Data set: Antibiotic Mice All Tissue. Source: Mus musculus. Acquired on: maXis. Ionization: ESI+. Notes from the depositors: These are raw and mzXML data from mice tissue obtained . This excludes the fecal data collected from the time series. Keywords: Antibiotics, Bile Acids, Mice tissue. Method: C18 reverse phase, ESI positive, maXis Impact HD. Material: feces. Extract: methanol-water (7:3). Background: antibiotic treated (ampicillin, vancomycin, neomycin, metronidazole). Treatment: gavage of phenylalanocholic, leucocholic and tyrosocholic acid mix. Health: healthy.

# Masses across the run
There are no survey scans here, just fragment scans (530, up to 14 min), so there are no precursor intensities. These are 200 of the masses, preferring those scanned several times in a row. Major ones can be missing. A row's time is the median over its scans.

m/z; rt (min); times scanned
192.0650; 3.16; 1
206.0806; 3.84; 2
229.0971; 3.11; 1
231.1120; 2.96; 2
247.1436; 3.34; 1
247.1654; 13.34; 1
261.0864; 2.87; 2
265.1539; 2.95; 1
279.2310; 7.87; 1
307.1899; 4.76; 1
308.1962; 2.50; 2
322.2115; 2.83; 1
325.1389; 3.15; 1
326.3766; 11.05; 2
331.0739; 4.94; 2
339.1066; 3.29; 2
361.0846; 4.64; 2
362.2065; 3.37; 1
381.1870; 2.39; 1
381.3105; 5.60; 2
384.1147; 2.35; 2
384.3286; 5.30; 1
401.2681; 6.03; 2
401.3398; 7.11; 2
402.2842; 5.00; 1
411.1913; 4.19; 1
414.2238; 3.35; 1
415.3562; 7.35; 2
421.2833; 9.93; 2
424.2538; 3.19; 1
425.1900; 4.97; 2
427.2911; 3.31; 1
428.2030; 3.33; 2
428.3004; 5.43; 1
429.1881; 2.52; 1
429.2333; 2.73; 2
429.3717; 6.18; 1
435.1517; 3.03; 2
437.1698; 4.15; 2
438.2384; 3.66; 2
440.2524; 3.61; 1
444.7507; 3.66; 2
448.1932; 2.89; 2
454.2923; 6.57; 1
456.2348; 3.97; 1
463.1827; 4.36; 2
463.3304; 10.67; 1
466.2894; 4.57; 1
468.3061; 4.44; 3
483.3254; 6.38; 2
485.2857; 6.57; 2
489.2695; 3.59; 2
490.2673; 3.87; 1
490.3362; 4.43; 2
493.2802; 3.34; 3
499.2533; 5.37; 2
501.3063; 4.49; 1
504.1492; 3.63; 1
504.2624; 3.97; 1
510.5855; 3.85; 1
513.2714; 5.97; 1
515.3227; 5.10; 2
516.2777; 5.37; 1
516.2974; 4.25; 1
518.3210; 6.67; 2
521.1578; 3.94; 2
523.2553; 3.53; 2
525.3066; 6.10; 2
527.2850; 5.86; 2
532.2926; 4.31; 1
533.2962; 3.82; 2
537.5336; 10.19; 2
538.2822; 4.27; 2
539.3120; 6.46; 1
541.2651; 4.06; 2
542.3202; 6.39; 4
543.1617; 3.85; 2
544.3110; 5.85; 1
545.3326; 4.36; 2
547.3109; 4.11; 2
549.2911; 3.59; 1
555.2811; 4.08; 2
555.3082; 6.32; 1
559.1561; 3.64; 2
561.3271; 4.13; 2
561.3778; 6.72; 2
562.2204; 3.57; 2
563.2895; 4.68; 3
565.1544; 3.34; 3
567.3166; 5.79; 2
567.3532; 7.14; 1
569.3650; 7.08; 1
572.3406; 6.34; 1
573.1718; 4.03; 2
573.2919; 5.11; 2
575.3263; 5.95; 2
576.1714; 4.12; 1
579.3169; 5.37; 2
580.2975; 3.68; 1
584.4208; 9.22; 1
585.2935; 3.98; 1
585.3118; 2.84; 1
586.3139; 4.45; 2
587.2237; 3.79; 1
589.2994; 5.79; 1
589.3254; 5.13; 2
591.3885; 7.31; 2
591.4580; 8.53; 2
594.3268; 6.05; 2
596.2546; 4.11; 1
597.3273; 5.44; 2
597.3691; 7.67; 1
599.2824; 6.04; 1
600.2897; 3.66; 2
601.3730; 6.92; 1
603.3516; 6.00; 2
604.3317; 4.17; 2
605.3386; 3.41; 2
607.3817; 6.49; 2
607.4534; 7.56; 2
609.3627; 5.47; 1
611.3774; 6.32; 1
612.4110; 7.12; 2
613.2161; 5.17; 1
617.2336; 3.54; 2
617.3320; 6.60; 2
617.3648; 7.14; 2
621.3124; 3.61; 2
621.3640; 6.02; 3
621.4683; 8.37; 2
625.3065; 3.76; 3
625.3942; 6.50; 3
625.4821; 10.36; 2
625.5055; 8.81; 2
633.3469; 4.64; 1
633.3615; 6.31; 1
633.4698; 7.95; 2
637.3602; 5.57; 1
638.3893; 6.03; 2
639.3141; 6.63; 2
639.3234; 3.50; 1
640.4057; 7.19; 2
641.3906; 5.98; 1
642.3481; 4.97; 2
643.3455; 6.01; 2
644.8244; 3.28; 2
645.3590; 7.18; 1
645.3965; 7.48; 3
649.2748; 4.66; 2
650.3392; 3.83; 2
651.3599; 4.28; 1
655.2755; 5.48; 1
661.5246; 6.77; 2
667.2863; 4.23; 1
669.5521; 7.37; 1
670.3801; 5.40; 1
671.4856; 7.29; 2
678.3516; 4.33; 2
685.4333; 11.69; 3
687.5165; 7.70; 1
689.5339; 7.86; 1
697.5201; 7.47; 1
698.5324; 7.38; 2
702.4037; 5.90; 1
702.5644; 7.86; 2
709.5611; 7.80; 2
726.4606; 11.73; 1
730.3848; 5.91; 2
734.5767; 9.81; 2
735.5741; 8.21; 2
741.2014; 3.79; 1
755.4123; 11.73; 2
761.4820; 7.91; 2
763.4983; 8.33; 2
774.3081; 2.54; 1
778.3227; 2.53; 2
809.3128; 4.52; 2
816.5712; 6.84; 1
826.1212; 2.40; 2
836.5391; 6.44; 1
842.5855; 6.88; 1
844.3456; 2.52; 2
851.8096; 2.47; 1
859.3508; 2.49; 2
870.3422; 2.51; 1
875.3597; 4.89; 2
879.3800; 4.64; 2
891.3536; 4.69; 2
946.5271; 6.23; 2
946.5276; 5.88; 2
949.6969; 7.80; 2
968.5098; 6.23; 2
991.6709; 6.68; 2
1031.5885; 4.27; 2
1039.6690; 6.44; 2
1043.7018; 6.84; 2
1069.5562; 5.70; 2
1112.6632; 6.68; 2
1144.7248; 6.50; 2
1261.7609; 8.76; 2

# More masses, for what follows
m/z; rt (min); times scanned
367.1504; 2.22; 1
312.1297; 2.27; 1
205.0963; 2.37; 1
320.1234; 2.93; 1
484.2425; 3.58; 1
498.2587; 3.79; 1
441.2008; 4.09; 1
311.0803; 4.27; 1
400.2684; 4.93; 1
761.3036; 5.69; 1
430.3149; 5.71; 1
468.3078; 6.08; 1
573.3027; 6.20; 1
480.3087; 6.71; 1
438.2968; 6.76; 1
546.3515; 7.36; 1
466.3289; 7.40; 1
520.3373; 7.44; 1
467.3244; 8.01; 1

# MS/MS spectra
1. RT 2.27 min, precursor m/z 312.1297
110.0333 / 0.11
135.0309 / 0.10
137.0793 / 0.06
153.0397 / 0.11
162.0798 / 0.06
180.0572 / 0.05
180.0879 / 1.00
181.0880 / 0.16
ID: Likely N2,N2-Dimethylguanosine, CN(C)c1nc2c(ncn2C2OC(CO)C(O)C2O)c(=O)[nH]1 (C12H17N5O5, [M+H]+). Likely class: Purine nucleosides.
Ranked candidates for C12H17N5O5 [M+H]+:
  N2,N2-Dimethylguanosine, CN(C)c1nc2c(ncn2C2OC(CO)C(O)C2O)c(=O)[nH]1 (0.85)
  other (0.15)
Peak assignments:
  m/z 135.0309 C7H5NO2+•
  m/z 153.0397 C5H5N4O2+ (C7H13NO3 lost)
  m/z 180.0879 C7H10N5O+ (C5H8O4 lost)

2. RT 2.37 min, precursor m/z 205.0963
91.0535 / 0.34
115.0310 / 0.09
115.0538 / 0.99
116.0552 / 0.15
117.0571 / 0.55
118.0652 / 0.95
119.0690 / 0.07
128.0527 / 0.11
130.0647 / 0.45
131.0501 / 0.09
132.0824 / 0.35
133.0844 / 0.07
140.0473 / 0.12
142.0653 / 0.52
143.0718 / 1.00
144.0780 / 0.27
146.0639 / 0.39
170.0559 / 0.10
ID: Tryptophan, C11H12N2O2, [M+H]+, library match (level 2). SMILES NC(Cc1c[nH]c2ccccc12)C(=O)O No standard was run, so an isomer is possible. (Organoheterocyclic compounds > Indoles and derivatives).
Peak assignments:
  m/z 91.0535 C7H7+ (C4H6N2O2 lost)
  m/z 115.0538 C9H7+ (C2H6N2O2 lost)
  m/z 117.0571 C8H7N+•
  m/z 118.0652 C8H8N+ (C3H5NO2 lost)
  m/z 130.0647 C9H8N+ indolylmethyl (quinolinium)
  m/z 142.0653 C10H8N+ (CH5NO2 lost)
  m/z 143.0718 C10H9N+•

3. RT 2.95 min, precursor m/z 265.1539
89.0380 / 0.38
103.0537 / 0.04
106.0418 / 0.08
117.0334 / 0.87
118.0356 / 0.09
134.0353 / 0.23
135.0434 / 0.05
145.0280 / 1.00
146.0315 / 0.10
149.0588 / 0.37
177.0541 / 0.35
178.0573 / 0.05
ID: C14H20N2O3, seen as [M+H]+. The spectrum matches Feruloylputrescine, COc1cc(C=CC(=O)NCCCCN)ccc1O (MSI level 2). Belongs to Phenylpropanoids and polyketides > Cinnamic acids and derivatives.
Peak assignments:
  m/z 89.0380 C7H5+ (C7H16N2O3 lost)
  m/z 103.0537 C8H7+ (C6H14N2O3 lost)
  m/z 117.0334 C8H5O+ (C6H16N2O2 lost)
  m/z 134.0353 C8H6O2+•
  m/z 135.0434 C8H7O2+ (C6H14N2O lost)
  m/z 145.0280 C9H5O2+
  m/z 149.0588 C9H9O2+ (C5H12N2O lost)
  m/z 177.0541 C10H9O3+ feruloyl acylium

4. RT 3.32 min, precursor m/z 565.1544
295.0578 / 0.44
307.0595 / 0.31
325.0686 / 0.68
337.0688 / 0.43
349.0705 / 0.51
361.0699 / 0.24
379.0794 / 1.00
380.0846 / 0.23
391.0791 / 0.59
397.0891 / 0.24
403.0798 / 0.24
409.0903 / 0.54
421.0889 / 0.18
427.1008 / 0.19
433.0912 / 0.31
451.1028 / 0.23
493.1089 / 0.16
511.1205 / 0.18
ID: [M+H]+ of Isoschaftoside (C26H28O14); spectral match. O=c1cc(-c2ccc(O)cc2)oc2c(C3OC(CO)C(O)C(O)C3O)c(O)c(C3OCC(O)C(O)C3O)c(O)c12 A positional isomer or stereoisomer could give the same spectrum. Belongs to Flavonoids.
Peak assignments:
  m/z 295.0578 C17H11O5+
  m/z 307.0595 C18H11O5+
  m/z 325.0686 C18H13O6+
  m/z 337.0688 C19H13O6+
  m/z 397.0891 C21H17O8+ (C5H12O6 lost)
  m/z 403.0798 C23H15O7+
  m/z 421.0889 C23H17O8+
  m/z 427.1008 C22H19O9+ (C4H10O5 lost)
  m/z 433.0912 C24H17O8+
  m/z 451.1028 C24H19O9+
  m/z 493.1089 C26H21O10+
  m/z 511.1205 C26H23O11+ (3 H2O lost)

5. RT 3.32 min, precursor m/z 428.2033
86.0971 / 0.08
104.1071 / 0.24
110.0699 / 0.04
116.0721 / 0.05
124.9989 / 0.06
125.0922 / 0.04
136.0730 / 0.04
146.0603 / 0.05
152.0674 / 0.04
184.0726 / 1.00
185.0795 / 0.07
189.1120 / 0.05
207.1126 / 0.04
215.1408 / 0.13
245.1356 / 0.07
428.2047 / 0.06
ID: Probably LPC 9:1;O2, C17H34NO9P, as [M+H]+.
Peak assignments:
  m/z 86.0971 C5H12N+
  m/z 104.1071 C5H14NO+
  m/z 124.9989 C2H6O4P+
  m/z 146.0603 C9H8NO+
  m/z 184.0726 C5H15NO4P+
  m/z 185.0795 C9H13O4+
  m/z 189.1120 C9H17O4+
  m/z 428.2047 C17H35NO9P+ precursor

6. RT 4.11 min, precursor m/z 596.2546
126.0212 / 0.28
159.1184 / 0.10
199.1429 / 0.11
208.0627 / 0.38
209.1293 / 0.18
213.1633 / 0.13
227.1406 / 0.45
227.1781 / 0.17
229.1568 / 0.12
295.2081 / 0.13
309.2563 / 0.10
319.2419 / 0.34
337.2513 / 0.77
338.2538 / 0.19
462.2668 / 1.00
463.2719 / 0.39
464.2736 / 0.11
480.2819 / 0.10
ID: [M+H]+ of C26H45NO10S2; a weak lead is 3-Sulfocholyltaurine, CC(CCC(=O)NCCS(=O)(=O)O)C1CCC2C3C(O)CC4CC(OS(=O)(=O)O)CCC4(C)C3CC(O)C12C or something close to it. Likely class: Steroids and steroid derivatives.
Ranked candidates for C26H45NO10S2 [M+H]+:
  3-Sulfocholyltaurine, CC(CCC(=O)NCCS(=O)(=O)O)C1CCC2C3C(O)CC4CC(OS(=O)(=O)O)CCC4(C)C3CC(O)C12C (0.40)
  CC(CCC(=O)NCCS(=O)(=O)O)C1CCC2C3C(OS(=O)(=O)O)CC4CC(O)CCC4(C)C3CC(O)C12C (0.13)
  CC(CCC(=O)NCCS(=O)(=O)O)C1CCC2C3C(OS(=O)(=O)O)C(O)C4CC(O)CCC4(C)C3CCC12C (0.06)
  other (0.41)
Peak assignments:
  m/z 126.0212 C2H8NO3S+
  m/z 208.0627 C7H14NO4S+
  m/z 213.1633 C16H21+
  m/z 227.1781 C17H23+
  m/z 295.2081 C18H31OS+
  m/z 309.2563 C23H33+
  m/z 319.2419 C24H31+
  m/z 337.2513 C24H33O+
  m/z 462.2668 C22H40NO9+ (C4H6OS2 lost)
  m/z 480.2819 C23H46NO5S2+ (C3O5 lost)

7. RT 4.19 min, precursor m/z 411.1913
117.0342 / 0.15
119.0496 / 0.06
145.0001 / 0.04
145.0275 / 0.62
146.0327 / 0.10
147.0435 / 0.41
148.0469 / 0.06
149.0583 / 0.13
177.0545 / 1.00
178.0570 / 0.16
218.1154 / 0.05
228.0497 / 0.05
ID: Likely COc1cc(C=CC(=O)NCCCCNC(=O)C=Cc2ccc(O)cc2)ccc1O (C23H26N2O5, [M+H]+). Likely class: Cinnamic acids and derivatives.
Ranked candidates for C23H26N2O5 [M+H]+:
  COc1cc(C=CC(=O)NCCCCNC(=O)C=Cc2ccc(O)cc2)ccc1O (0.70)
  Coumaroyl feruloylputrescine, COc1cc(C=CC(=O)N(CCCCN)C(=O)C=Cc2ccc(O)cc2)ccc1O (0.04)
  other (0.26)
Peak assignments:
  m/z 117.0342 C8H5O+
  m/z 119.0496 C8H7O+
  m/z 145.0275 C9H5O2+
  m/z 147.0435 C9H7O2+ coumaroyl acylium
  m/z 177.0545 C10H9O3+ feruloyl acylium

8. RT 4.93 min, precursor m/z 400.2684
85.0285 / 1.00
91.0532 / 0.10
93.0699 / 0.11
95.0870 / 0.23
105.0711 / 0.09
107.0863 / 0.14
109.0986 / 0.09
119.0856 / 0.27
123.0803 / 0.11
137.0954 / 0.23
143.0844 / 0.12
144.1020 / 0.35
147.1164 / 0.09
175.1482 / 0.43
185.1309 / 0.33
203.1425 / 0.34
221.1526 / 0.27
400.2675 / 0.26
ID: [M+H]+ of CAR 14:2;O2, C21H37NO6 (rule-based lipid annotation). Only the carbons, unsaturation and extra oxygens of the chain are known.
Peak assignments:
  m/z 85.0285 C4H5O2+
  m/z 91.0532 C7H7+
  m/z 93.0699 C7H9+
  m/z 119.0856 C9H11+
  m/z 123.0803 C8H11O+
  m/z 137.0954 C9H13O+
  m/z 143.0844 C11H11+
  m/z 144.1020 C7H14NO2+
  m/z 147.1164 C11H15+
  m/z 175.1482 C13H19+
  m/z 203.1425 C14H19O+
  m/z 221.1526 C14H21O2+ (C7H17NO4 lost)
  m/z 400.2675 C21H38NO6+ precursor

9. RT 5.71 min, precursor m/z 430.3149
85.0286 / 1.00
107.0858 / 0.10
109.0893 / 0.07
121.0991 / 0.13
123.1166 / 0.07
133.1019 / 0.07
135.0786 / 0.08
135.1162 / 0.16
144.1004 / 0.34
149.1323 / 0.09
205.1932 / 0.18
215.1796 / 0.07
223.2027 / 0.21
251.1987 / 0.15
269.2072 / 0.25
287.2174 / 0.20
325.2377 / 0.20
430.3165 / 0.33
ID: Level 3: CAR 16:1;O2 | C23H43NO6 | [M+H]+.
Peak assignments:
  m/z 85.0286 C4H5O2+
  m/z 107.0858 C8H11+
  m/z 123.1166 C9H15+
  m/z 135.1162 C10H15+
  m/z 149.1323 C11H17+
  m/z 215.1796 C16H23+
  m/z 251.1987 C16H27O2+ (C7H17NO4 lost)
  m/z 325.2377 C19H33O4+ (C4H11NO2 lost)
  m/z 430.3165 C23H44NO6+ precursor

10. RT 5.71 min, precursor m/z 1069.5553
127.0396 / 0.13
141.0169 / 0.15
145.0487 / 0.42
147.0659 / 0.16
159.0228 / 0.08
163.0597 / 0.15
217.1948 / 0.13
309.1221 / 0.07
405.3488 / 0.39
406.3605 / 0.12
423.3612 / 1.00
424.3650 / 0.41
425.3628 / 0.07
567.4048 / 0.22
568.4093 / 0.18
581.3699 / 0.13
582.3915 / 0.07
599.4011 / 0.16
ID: [M+H]+ of C54H84O21; a weak lead is Soyasaponin bg, CC1=C(O)C(=O)CC(OC2CC(C)(C)CC3C4=CCC5C6(C)CCC(OC7OC(C(=O)O)C(O)C(O)C7OC7OC(CO)C(O)C(O)C7OC7OC(C)C(O)C(O)C7O)C(C)(CO)C6CCC5(C)C4(C)CCC23C)O1 or something close to it.
Peak assignments:
  m/z 127.0396 C6H7O3+
  m/z 141.0169 C6H5O4+
  m/z 145.0487 C6H9O4+
  m/z 163.0597 C6H11O5+
  m/z 217.1948 C16H25+
  m/z 405.3488 C30H45+
  m/z 406.3605 C30H46+•
  m/z 423.3612 C30H47O+
  m/z 599.4011 C29H59O12+

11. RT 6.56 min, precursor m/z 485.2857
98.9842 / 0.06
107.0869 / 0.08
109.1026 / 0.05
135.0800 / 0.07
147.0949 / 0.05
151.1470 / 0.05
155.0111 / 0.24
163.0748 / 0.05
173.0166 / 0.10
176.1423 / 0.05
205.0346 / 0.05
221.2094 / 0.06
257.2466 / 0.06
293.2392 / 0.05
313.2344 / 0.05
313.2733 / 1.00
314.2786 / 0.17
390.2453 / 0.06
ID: Probably LPG 16:0, C22H45O9P, as [M+H]+.
Peak assignments:
  m/z 98.9842 H4O4P+
  m/z 135.0800 C9H11O+
  m/z 151.1470 C11H19+
  m/z 163.0748 C10H11O2+
  m/z 257.2466 C16H33O2+
  m/z 313.2733 C19H37O3+ (C3H9O6P lost)

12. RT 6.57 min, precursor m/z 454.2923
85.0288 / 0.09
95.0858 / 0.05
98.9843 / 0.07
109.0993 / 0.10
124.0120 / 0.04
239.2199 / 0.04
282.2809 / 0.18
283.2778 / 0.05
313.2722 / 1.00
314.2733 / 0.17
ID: LPE 16:0, C21H44NO7P, [M+H]+; lysophosphatidylethanolamine by its class-specific fragments.
Peak assignments:
  m/z 85.0288 C4H5O2+
  m/z 95.0858 C7H11+
  m/z 98.9843 H4O4P+
  m/z 313.2722 C19H37O3+ (C2H8NO4P lost)

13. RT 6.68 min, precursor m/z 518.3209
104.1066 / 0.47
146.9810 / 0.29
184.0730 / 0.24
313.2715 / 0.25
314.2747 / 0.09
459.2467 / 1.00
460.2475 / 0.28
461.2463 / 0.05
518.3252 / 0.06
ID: C24H50NO7P, [M+Na]+: LPC 16:0 or an isomer (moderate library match). Branching and the place of the chain on the backbone are not determined. Compound class: lysophosphatidylcholine.
Peak assignments:
  m/z 104.1066 C5H14NO+
  m/z 146.9810 C2H5NaO4P+
  m/z 313.2715 C19H37O3+
  m/z 459.2467 C21H41NaO7P+ (C3H9N lost)
  m/z 518.3252 C24H50NNaO7P+ precursor

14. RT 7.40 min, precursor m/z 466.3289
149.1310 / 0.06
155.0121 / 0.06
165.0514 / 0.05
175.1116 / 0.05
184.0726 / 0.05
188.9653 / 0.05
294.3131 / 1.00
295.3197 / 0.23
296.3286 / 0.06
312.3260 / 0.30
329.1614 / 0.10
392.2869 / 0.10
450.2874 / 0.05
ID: C23H48NO6P, seen as [M+H]+: LPE O-18:1. (ether lysophosphatidylethanolamine).
Peak assignments:
  m/z 312.3260 C20H42NO+ (C3H7O5P lost)

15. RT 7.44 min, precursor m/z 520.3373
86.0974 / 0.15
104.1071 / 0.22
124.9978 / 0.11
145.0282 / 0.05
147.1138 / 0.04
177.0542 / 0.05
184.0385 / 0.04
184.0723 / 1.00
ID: Lipid: LPC 18:2 (C26H50NO7P, [M+H]+). The chain is known only by its carbons and double bonds.
Peak assignments:
  m/z 104.1071 C5H14NO+
  m/z 145.0282 C9H5O2+
  m/z 177.0542 C10H9O3+
  m/z 184.0385 C11H6NO2+
  m/z 184.0723 C5H15NO4P+

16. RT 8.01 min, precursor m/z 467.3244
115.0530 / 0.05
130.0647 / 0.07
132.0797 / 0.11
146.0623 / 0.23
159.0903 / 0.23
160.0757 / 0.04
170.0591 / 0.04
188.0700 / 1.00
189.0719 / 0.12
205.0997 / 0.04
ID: C29H42N2O3, seen as [M+H]+: FA 18:2 amide of tryptophan. (N-acyl amide).
Peak assignments:
  m/z 130.0647 C9H8N+
  m/z 132.0797 C9H10N+
  m/z 159.0903 C10H11N2+
  m/z 170.0591 C11H8NO+
  m/z 188.0700 C11H10NO2+
  m/z 205.0997 C16H13+

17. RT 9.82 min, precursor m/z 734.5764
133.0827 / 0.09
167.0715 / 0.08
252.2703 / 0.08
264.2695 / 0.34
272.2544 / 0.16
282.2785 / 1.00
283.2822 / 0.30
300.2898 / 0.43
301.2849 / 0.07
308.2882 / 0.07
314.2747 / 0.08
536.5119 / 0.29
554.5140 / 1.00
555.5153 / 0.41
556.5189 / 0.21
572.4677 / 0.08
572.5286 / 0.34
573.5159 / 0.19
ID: Probably HexCer 34:0;O4, C40H79NO10, as [M+H]+. This scan alone may not settle the call.
Peak assignments:
  m/z 282.2785 C18H36NO+
  m/z 300.2898 C18H38NO2+
  m/z 554.5140 C34H68NO4+ (C6H12O6 lost)

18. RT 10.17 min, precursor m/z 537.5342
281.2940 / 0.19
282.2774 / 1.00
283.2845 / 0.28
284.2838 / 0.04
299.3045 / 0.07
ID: [M+H]+ of C34H68N2O2; a weak lead is N-[2-(hexadecanoylamino)ethyl]hexadecanamide, CCCCCCCCCCCCCCCC(=O)NCCNC(=O)CCCCCCCCCCCCCCC or something close to it. Likely class: Fatty Acyls.
Peak assignments:
  m/z 281.2940 C18H37N2+
  m/z 282.2774 C18H36NO+
  m/z 299.3045 C18H39N2O+

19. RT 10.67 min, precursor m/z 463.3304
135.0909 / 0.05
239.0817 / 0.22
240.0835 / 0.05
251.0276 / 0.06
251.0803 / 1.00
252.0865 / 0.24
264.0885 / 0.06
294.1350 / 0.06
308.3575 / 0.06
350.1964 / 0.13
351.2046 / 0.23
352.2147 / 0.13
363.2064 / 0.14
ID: [M+H]+ of C30H42N2O2; a weak lead is 1,4-bis(octylamino)anthracene-9,10-dione, CCCCCCCCNc1ccc(NCCCCCCCC)c2c1C(=O)c1ccccc1C2=O or something close to it. Likely class: Anthracenes.
Peak assignments:
  m/z 135.0909 C8H11N2+
  m/z 239.0817 C14H11N2O2+
  m/z 251.0803 C15H11N2O2+
  m/z 350.1964 C22H26N2O2+•
  m/z 351.2046 C22H27N2O2+ (C8H16 lost)
  m/z 352.2147 C22H28N2O2+•
  m/z 363.2064 C23H27N2O2+ (C7H16 lost)

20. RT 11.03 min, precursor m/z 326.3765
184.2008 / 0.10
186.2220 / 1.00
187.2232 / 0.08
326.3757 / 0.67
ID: [M]+ of C22H48N: Didecyl-dimethylammonium, CCCCCCCCCC[N+](C)(C)CCCCCCCCCC, or an isomer much like it. Likely class: Organonitrogen compounds.
Peak assignments:
  m/z 186.2220 C12H28N+ (C10H20 lost)
  m/z 326.3757 C22H48N+ precursor

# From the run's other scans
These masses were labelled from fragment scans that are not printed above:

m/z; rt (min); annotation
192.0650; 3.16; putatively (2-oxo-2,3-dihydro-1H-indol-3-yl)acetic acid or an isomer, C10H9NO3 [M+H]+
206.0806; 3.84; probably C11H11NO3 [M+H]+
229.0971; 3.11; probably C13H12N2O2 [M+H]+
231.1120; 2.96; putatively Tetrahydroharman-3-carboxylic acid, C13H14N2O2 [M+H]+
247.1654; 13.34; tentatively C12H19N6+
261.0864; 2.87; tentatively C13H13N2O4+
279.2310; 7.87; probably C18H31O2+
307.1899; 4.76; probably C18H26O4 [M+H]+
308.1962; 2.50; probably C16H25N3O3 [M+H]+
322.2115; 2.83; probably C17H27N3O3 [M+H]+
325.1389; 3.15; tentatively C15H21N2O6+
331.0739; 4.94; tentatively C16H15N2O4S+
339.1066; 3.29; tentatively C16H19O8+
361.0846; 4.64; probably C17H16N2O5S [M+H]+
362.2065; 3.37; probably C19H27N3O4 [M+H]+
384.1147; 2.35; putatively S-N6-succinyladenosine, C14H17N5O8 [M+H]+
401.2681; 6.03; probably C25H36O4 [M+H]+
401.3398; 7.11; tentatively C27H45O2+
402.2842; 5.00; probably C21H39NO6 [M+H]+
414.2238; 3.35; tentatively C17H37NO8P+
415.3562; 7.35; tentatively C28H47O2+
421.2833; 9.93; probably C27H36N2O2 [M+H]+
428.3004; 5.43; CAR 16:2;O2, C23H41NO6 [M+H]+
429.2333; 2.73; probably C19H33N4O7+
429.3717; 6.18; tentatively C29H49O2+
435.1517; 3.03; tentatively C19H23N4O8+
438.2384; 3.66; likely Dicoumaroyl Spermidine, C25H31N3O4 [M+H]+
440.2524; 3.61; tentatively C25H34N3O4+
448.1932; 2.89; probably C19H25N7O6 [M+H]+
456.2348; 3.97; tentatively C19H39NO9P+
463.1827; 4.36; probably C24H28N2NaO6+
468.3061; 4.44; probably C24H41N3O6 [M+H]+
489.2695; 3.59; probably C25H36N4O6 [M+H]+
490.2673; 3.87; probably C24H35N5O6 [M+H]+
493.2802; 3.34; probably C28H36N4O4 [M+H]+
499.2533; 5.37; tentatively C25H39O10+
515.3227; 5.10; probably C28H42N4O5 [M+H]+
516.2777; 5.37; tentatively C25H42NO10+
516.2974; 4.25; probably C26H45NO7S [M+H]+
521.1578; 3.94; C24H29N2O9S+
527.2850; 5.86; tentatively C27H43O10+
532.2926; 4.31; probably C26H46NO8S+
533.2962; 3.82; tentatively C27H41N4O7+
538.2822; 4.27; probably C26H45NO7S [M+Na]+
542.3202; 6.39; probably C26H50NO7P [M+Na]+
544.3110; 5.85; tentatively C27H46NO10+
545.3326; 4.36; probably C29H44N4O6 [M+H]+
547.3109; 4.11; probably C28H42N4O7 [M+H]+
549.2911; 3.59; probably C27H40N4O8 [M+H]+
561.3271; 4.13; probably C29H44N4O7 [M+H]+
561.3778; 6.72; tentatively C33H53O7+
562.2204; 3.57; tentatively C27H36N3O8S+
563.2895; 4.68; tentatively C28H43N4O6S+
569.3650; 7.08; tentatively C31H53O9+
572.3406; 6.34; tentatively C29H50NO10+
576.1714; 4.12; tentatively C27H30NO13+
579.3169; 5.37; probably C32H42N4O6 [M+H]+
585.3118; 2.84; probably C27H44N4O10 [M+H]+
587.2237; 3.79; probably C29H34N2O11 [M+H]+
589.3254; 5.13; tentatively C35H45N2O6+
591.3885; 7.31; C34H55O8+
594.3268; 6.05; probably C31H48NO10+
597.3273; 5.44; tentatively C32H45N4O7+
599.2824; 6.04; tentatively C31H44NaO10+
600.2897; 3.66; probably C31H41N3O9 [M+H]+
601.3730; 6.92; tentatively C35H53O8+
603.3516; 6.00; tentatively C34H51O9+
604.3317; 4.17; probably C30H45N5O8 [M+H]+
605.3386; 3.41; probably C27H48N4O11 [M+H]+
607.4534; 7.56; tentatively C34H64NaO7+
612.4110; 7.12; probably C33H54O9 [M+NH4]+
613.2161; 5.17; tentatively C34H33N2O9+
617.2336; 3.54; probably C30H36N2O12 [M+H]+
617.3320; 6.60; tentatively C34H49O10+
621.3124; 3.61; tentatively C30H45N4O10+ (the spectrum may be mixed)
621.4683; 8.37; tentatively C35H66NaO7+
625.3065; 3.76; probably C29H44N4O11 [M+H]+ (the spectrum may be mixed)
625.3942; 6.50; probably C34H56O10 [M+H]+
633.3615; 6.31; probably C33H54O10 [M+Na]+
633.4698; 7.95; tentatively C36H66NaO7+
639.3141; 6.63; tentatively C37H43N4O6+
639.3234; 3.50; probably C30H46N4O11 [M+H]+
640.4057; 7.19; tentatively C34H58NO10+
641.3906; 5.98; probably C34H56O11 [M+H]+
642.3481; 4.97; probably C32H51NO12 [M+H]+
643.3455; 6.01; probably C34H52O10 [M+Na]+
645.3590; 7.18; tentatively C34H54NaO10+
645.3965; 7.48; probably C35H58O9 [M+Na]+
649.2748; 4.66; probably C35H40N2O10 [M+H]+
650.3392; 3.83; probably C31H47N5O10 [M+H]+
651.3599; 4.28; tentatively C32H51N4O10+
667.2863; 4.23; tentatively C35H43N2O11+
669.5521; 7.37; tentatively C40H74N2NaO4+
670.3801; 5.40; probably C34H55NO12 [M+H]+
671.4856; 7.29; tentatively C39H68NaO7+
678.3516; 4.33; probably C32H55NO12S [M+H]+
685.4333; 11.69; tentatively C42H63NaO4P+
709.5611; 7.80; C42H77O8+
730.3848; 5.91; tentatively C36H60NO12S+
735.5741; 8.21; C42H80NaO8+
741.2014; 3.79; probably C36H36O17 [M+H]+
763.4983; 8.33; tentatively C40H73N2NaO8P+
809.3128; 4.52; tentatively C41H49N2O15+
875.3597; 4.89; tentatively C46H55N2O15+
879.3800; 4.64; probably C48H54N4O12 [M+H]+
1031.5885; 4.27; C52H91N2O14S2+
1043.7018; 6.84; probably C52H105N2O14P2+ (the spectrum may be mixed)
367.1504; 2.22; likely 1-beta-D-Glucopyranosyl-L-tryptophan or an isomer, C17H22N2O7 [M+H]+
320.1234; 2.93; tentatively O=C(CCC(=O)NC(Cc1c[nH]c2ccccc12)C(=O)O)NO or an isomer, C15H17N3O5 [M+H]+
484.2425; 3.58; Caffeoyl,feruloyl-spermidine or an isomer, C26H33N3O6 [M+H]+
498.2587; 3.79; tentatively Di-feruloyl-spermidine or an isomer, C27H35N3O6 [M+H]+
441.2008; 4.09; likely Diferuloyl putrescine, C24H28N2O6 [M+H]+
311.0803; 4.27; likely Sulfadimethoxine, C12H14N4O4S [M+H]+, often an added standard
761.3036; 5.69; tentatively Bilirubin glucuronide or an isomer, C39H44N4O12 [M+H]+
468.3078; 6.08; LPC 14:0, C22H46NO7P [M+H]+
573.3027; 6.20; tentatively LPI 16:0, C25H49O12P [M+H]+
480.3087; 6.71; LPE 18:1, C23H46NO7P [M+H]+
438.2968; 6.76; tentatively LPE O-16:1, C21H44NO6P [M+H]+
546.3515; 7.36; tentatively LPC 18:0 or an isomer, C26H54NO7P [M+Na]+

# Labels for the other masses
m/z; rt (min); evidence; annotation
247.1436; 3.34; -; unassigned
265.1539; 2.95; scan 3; putatively Feruloylputrescine, C14H20N2O3 [M+H]+
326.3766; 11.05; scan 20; Didecyl-dimethylammonium or an isomer, C22H48N [M]+, usually a lab contaminant
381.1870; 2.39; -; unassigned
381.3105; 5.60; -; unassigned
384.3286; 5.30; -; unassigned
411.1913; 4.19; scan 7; likely COc1cc(C=CC(=O)NCCCCNC(=O)C=Cc2ccc(O)cc2)ccc1O, C23H26N2O5 [M+H]+
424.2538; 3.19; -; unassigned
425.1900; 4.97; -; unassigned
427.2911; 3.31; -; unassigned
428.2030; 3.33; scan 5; likely LPC 9:1;O2, C17H34NO9P [M+H]+
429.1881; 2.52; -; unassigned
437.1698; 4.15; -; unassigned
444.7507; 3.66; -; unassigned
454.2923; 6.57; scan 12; LPE 16:0, C21H44NO7P [M+H]+
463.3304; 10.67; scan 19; tentatively 1,4-bis(octylamino)anthracene-9,10-dione or an isomer, C30H42N2O2 [M+H]+, usually a lab contaminant
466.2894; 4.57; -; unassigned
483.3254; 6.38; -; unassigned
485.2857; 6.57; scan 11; likely LPG 16:0, C22H45O9P [M+H]+
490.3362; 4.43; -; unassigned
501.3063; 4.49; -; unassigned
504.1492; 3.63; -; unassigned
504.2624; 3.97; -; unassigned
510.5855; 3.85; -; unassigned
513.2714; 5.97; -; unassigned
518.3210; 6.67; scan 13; tentatively LPC 16:0 or an isomer, C24H50NO7P [M+Na]+
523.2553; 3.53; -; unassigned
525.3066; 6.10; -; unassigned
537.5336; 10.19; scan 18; tentatively N-[2-(hexadecanoylamino)ethyl]hexadecanamide or an isomer, C34H68N2O2 [M+H]+, usually a lab contaminant
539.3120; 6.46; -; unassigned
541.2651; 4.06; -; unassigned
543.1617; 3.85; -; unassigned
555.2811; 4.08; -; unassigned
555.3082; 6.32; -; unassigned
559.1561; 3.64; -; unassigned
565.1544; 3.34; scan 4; putatively Isoschaftoside, C26H28O14 [M+H]+
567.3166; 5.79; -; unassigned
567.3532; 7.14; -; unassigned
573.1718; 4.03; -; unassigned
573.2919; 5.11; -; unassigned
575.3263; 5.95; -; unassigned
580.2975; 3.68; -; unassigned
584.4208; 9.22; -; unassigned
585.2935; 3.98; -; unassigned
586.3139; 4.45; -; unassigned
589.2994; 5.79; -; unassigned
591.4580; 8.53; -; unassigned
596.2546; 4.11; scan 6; tentatively 3-Sulfocholyltaurine or an isomer, C26H45NO10S2 [M+H]+
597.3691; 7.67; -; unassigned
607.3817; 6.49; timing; probably [M+H-H2O]+ of the molecule that gives 625.3942 (C34H56O10)
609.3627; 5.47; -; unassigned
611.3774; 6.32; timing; probably [M+H]+ of the molecule that gives 633.3615 (C33H54O10)
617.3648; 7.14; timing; probably [M+Na]+ of the molecule that gives 612.4110 (C33H54O9)
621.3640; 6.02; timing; probably [M+H]+ of the molecule that gives 643.3455 (C34H52O10)
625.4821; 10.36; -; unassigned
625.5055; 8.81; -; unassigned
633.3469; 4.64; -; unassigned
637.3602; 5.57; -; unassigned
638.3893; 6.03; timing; probably [M+NH4]+ of the molecule that gives 643.3455 (C34H52O10)
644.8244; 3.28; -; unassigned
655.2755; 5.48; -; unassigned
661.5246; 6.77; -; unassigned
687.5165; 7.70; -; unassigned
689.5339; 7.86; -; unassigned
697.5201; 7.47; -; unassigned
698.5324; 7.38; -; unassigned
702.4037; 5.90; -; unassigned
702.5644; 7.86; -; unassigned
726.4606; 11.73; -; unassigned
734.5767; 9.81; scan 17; likely HexCer 34:0;O4, C40H79NO10 [M+H]+
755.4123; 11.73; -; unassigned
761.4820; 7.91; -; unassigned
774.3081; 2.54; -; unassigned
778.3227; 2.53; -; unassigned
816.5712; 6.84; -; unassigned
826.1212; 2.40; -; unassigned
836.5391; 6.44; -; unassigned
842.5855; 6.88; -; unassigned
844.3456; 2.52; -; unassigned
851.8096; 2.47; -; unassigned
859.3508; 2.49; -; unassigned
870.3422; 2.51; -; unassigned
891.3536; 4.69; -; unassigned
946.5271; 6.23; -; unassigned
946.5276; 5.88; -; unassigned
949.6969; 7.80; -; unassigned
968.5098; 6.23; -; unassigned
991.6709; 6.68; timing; probably [2M+H]+ of the molecule that gives 518.3210 (tentatively LPC 16:0 or an isomer)
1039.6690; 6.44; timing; probably [2M+H]+ of the molecule that gives 542.3202 (C26H50NO7P)
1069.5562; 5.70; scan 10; tentatively Soyasaponin bg or an isomer, C54H84O21 [M+H]+
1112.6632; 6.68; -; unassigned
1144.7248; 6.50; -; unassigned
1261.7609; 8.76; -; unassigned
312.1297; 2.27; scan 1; likely N2,N2-Dimethylguanosine, C12H17N5O5 [M+H]+
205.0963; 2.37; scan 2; putatively Tryptophan, C11H12N2O2 [M+H]+
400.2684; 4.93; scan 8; CAR 14:2;O2, C21H37NO6 [M+H]+
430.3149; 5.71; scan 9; CAR 16:1;O2, C23H43NO6 [M+H]+
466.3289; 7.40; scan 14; putatively LPE O-18:1, C23H48NO6P [M+H]+
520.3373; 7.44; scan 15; LPC 18:2, C26H50NO7P [M+H]+
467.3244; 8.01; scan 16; putatively FA 18:2 amide of tryptophan, C29H42N2O3 [M+H]+

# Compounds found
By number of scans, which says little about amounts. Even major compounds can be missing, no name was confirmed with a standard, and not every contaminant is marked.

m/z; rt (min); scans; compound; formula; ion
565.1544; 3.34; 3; putatively Isoschaftoside; C26H28O14; [M+H]+
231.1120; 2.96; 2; putatively Tetrahydroharman-3-carboxylic acid; C13H14N2O2; [M+H]+
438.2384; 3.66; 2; likely Dicoumaroyl Spermidine; C25H31N3O4; [M+H]+
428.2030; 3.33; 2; likely LPC 9:1;O2; C17H34NO9P; [M+H]+
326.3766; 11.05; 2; Didecyl-dimethylammonium or an isomer, usually a lab contaminant; C22H48N; [M]+
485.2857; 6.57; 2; likely LPG 16:0; C22H45O9P; [M+H]+
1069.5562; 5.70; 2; tentatively Soyasaponin bg or an isomer; C54H84O21; [M+H]+
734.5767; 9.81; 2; likely HexCer 34:0;O4; C40H79NO10; [M+H]+
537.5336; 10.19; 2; tentatively N-[2-(hexadecanoylamino)ethyl]hexadecanamide or an isomer, usually a lab contaminant; C34H68N2O2; [M+H]+
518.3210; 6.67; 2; tentatively LPC 16:0 or an isomer; C24H50NO7P; [M+Na]+
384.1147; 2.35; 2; putatively S-N6-succinyladenosine; C14H17N5O8; [M+H]+
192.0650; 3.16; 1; putatively (2-oxo-2,3-dihydro-1H-indol-3-yl)acetic acid or an isomer; C10H9NO3; [M+H]+
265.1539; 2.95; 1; putatively Feruloylputrescine; C14H20N2O3; [M+H]+
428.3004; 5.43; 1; CAR 16:2;O2; C23H41NO6; [M+H]+
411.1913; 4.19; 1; likely COc1cc(C=CC(=O)NCCCCNC(=O)C=Cc2ccc(O)cc2)ccc1O; C23H26N2O5; [M+H]+
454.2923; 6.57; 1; LPE 16:0; C21H44NO7P; [M+H]+
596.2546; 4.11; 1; tentatively 3-Sulfocholyltaurine or an isomer; C26H45NO10S2; [M+H]+
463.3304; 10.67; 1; tentatively 1,4-bis(octylamino)anthracene-9,10-dione or an isomer, usually a lab contaminant; C30H42N2O2; [M+H]+
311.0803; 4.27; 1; likely Sulfadimethoxine, often an added standard; C12H14N4O4S; [M+H]+
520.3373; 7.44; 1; LPC 18:2; C26H50NO7P; [M+H]+
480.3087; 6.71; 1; LPE 18:1; C23H46NO7P; [M+H]+
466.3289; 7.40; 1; putatively LPE O-18:1; C23H48NO6P; [M+H]+
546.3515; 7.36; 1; tentatively LPC 18:0 or an isomer; C26H54NO7P; [M+Na]+
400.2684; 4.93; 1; CAR 14:2;O2; C21H37NO6; [M+H]+
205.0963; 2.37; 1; putatively Tryptophan; C11H12N2O2; [M+H]+
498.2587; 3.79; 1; tentatively Di-feruloyl-spermidine or an isomer; C27H35N3O6; [M+H]+
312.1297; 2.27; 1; likely N2,N2-Dimethylguanosine; C12H17N5O5; [M+H]+
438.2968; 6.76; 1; tentatively LPE O-16:1; C21H44NO6P; [M+H]+
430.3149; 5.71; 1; CAR 16:1;O2; C23H43NO6; [M+H]+
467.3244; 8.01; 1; putatively FA 18:2 amide of tryptophan; C29H42N2O3; [M+H]+
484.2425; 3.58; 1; Caffeoyl,feruloyl-spermidine or an isomer; C26H33N3O6; [M+H]+
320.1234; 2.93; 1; tentatively O=C(CCC(=O)NC(Cc1c[nH]c2ccccc12)C(=O)O)NO or an isomer; C15H17N3O5; [M+H]+
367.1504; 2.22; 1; likely 1-beta-D-Glucopyranosyl-L-tryptophan or an isomer; C17H22N2O7; [M+H]+
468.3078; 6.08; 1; LPC 14:0; C22H46NO7P; [M+H]+
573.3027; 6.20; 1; tentatively LPI 16:0; C25H49O12P; [M+H]+
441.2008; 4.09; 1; likely Diferuloyl putrescine; C24H28N2O6; [M+H]+
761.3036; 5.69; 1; tentatively Bilirubin glucuronide or an isomer; C39H44N4O12; [M+H]+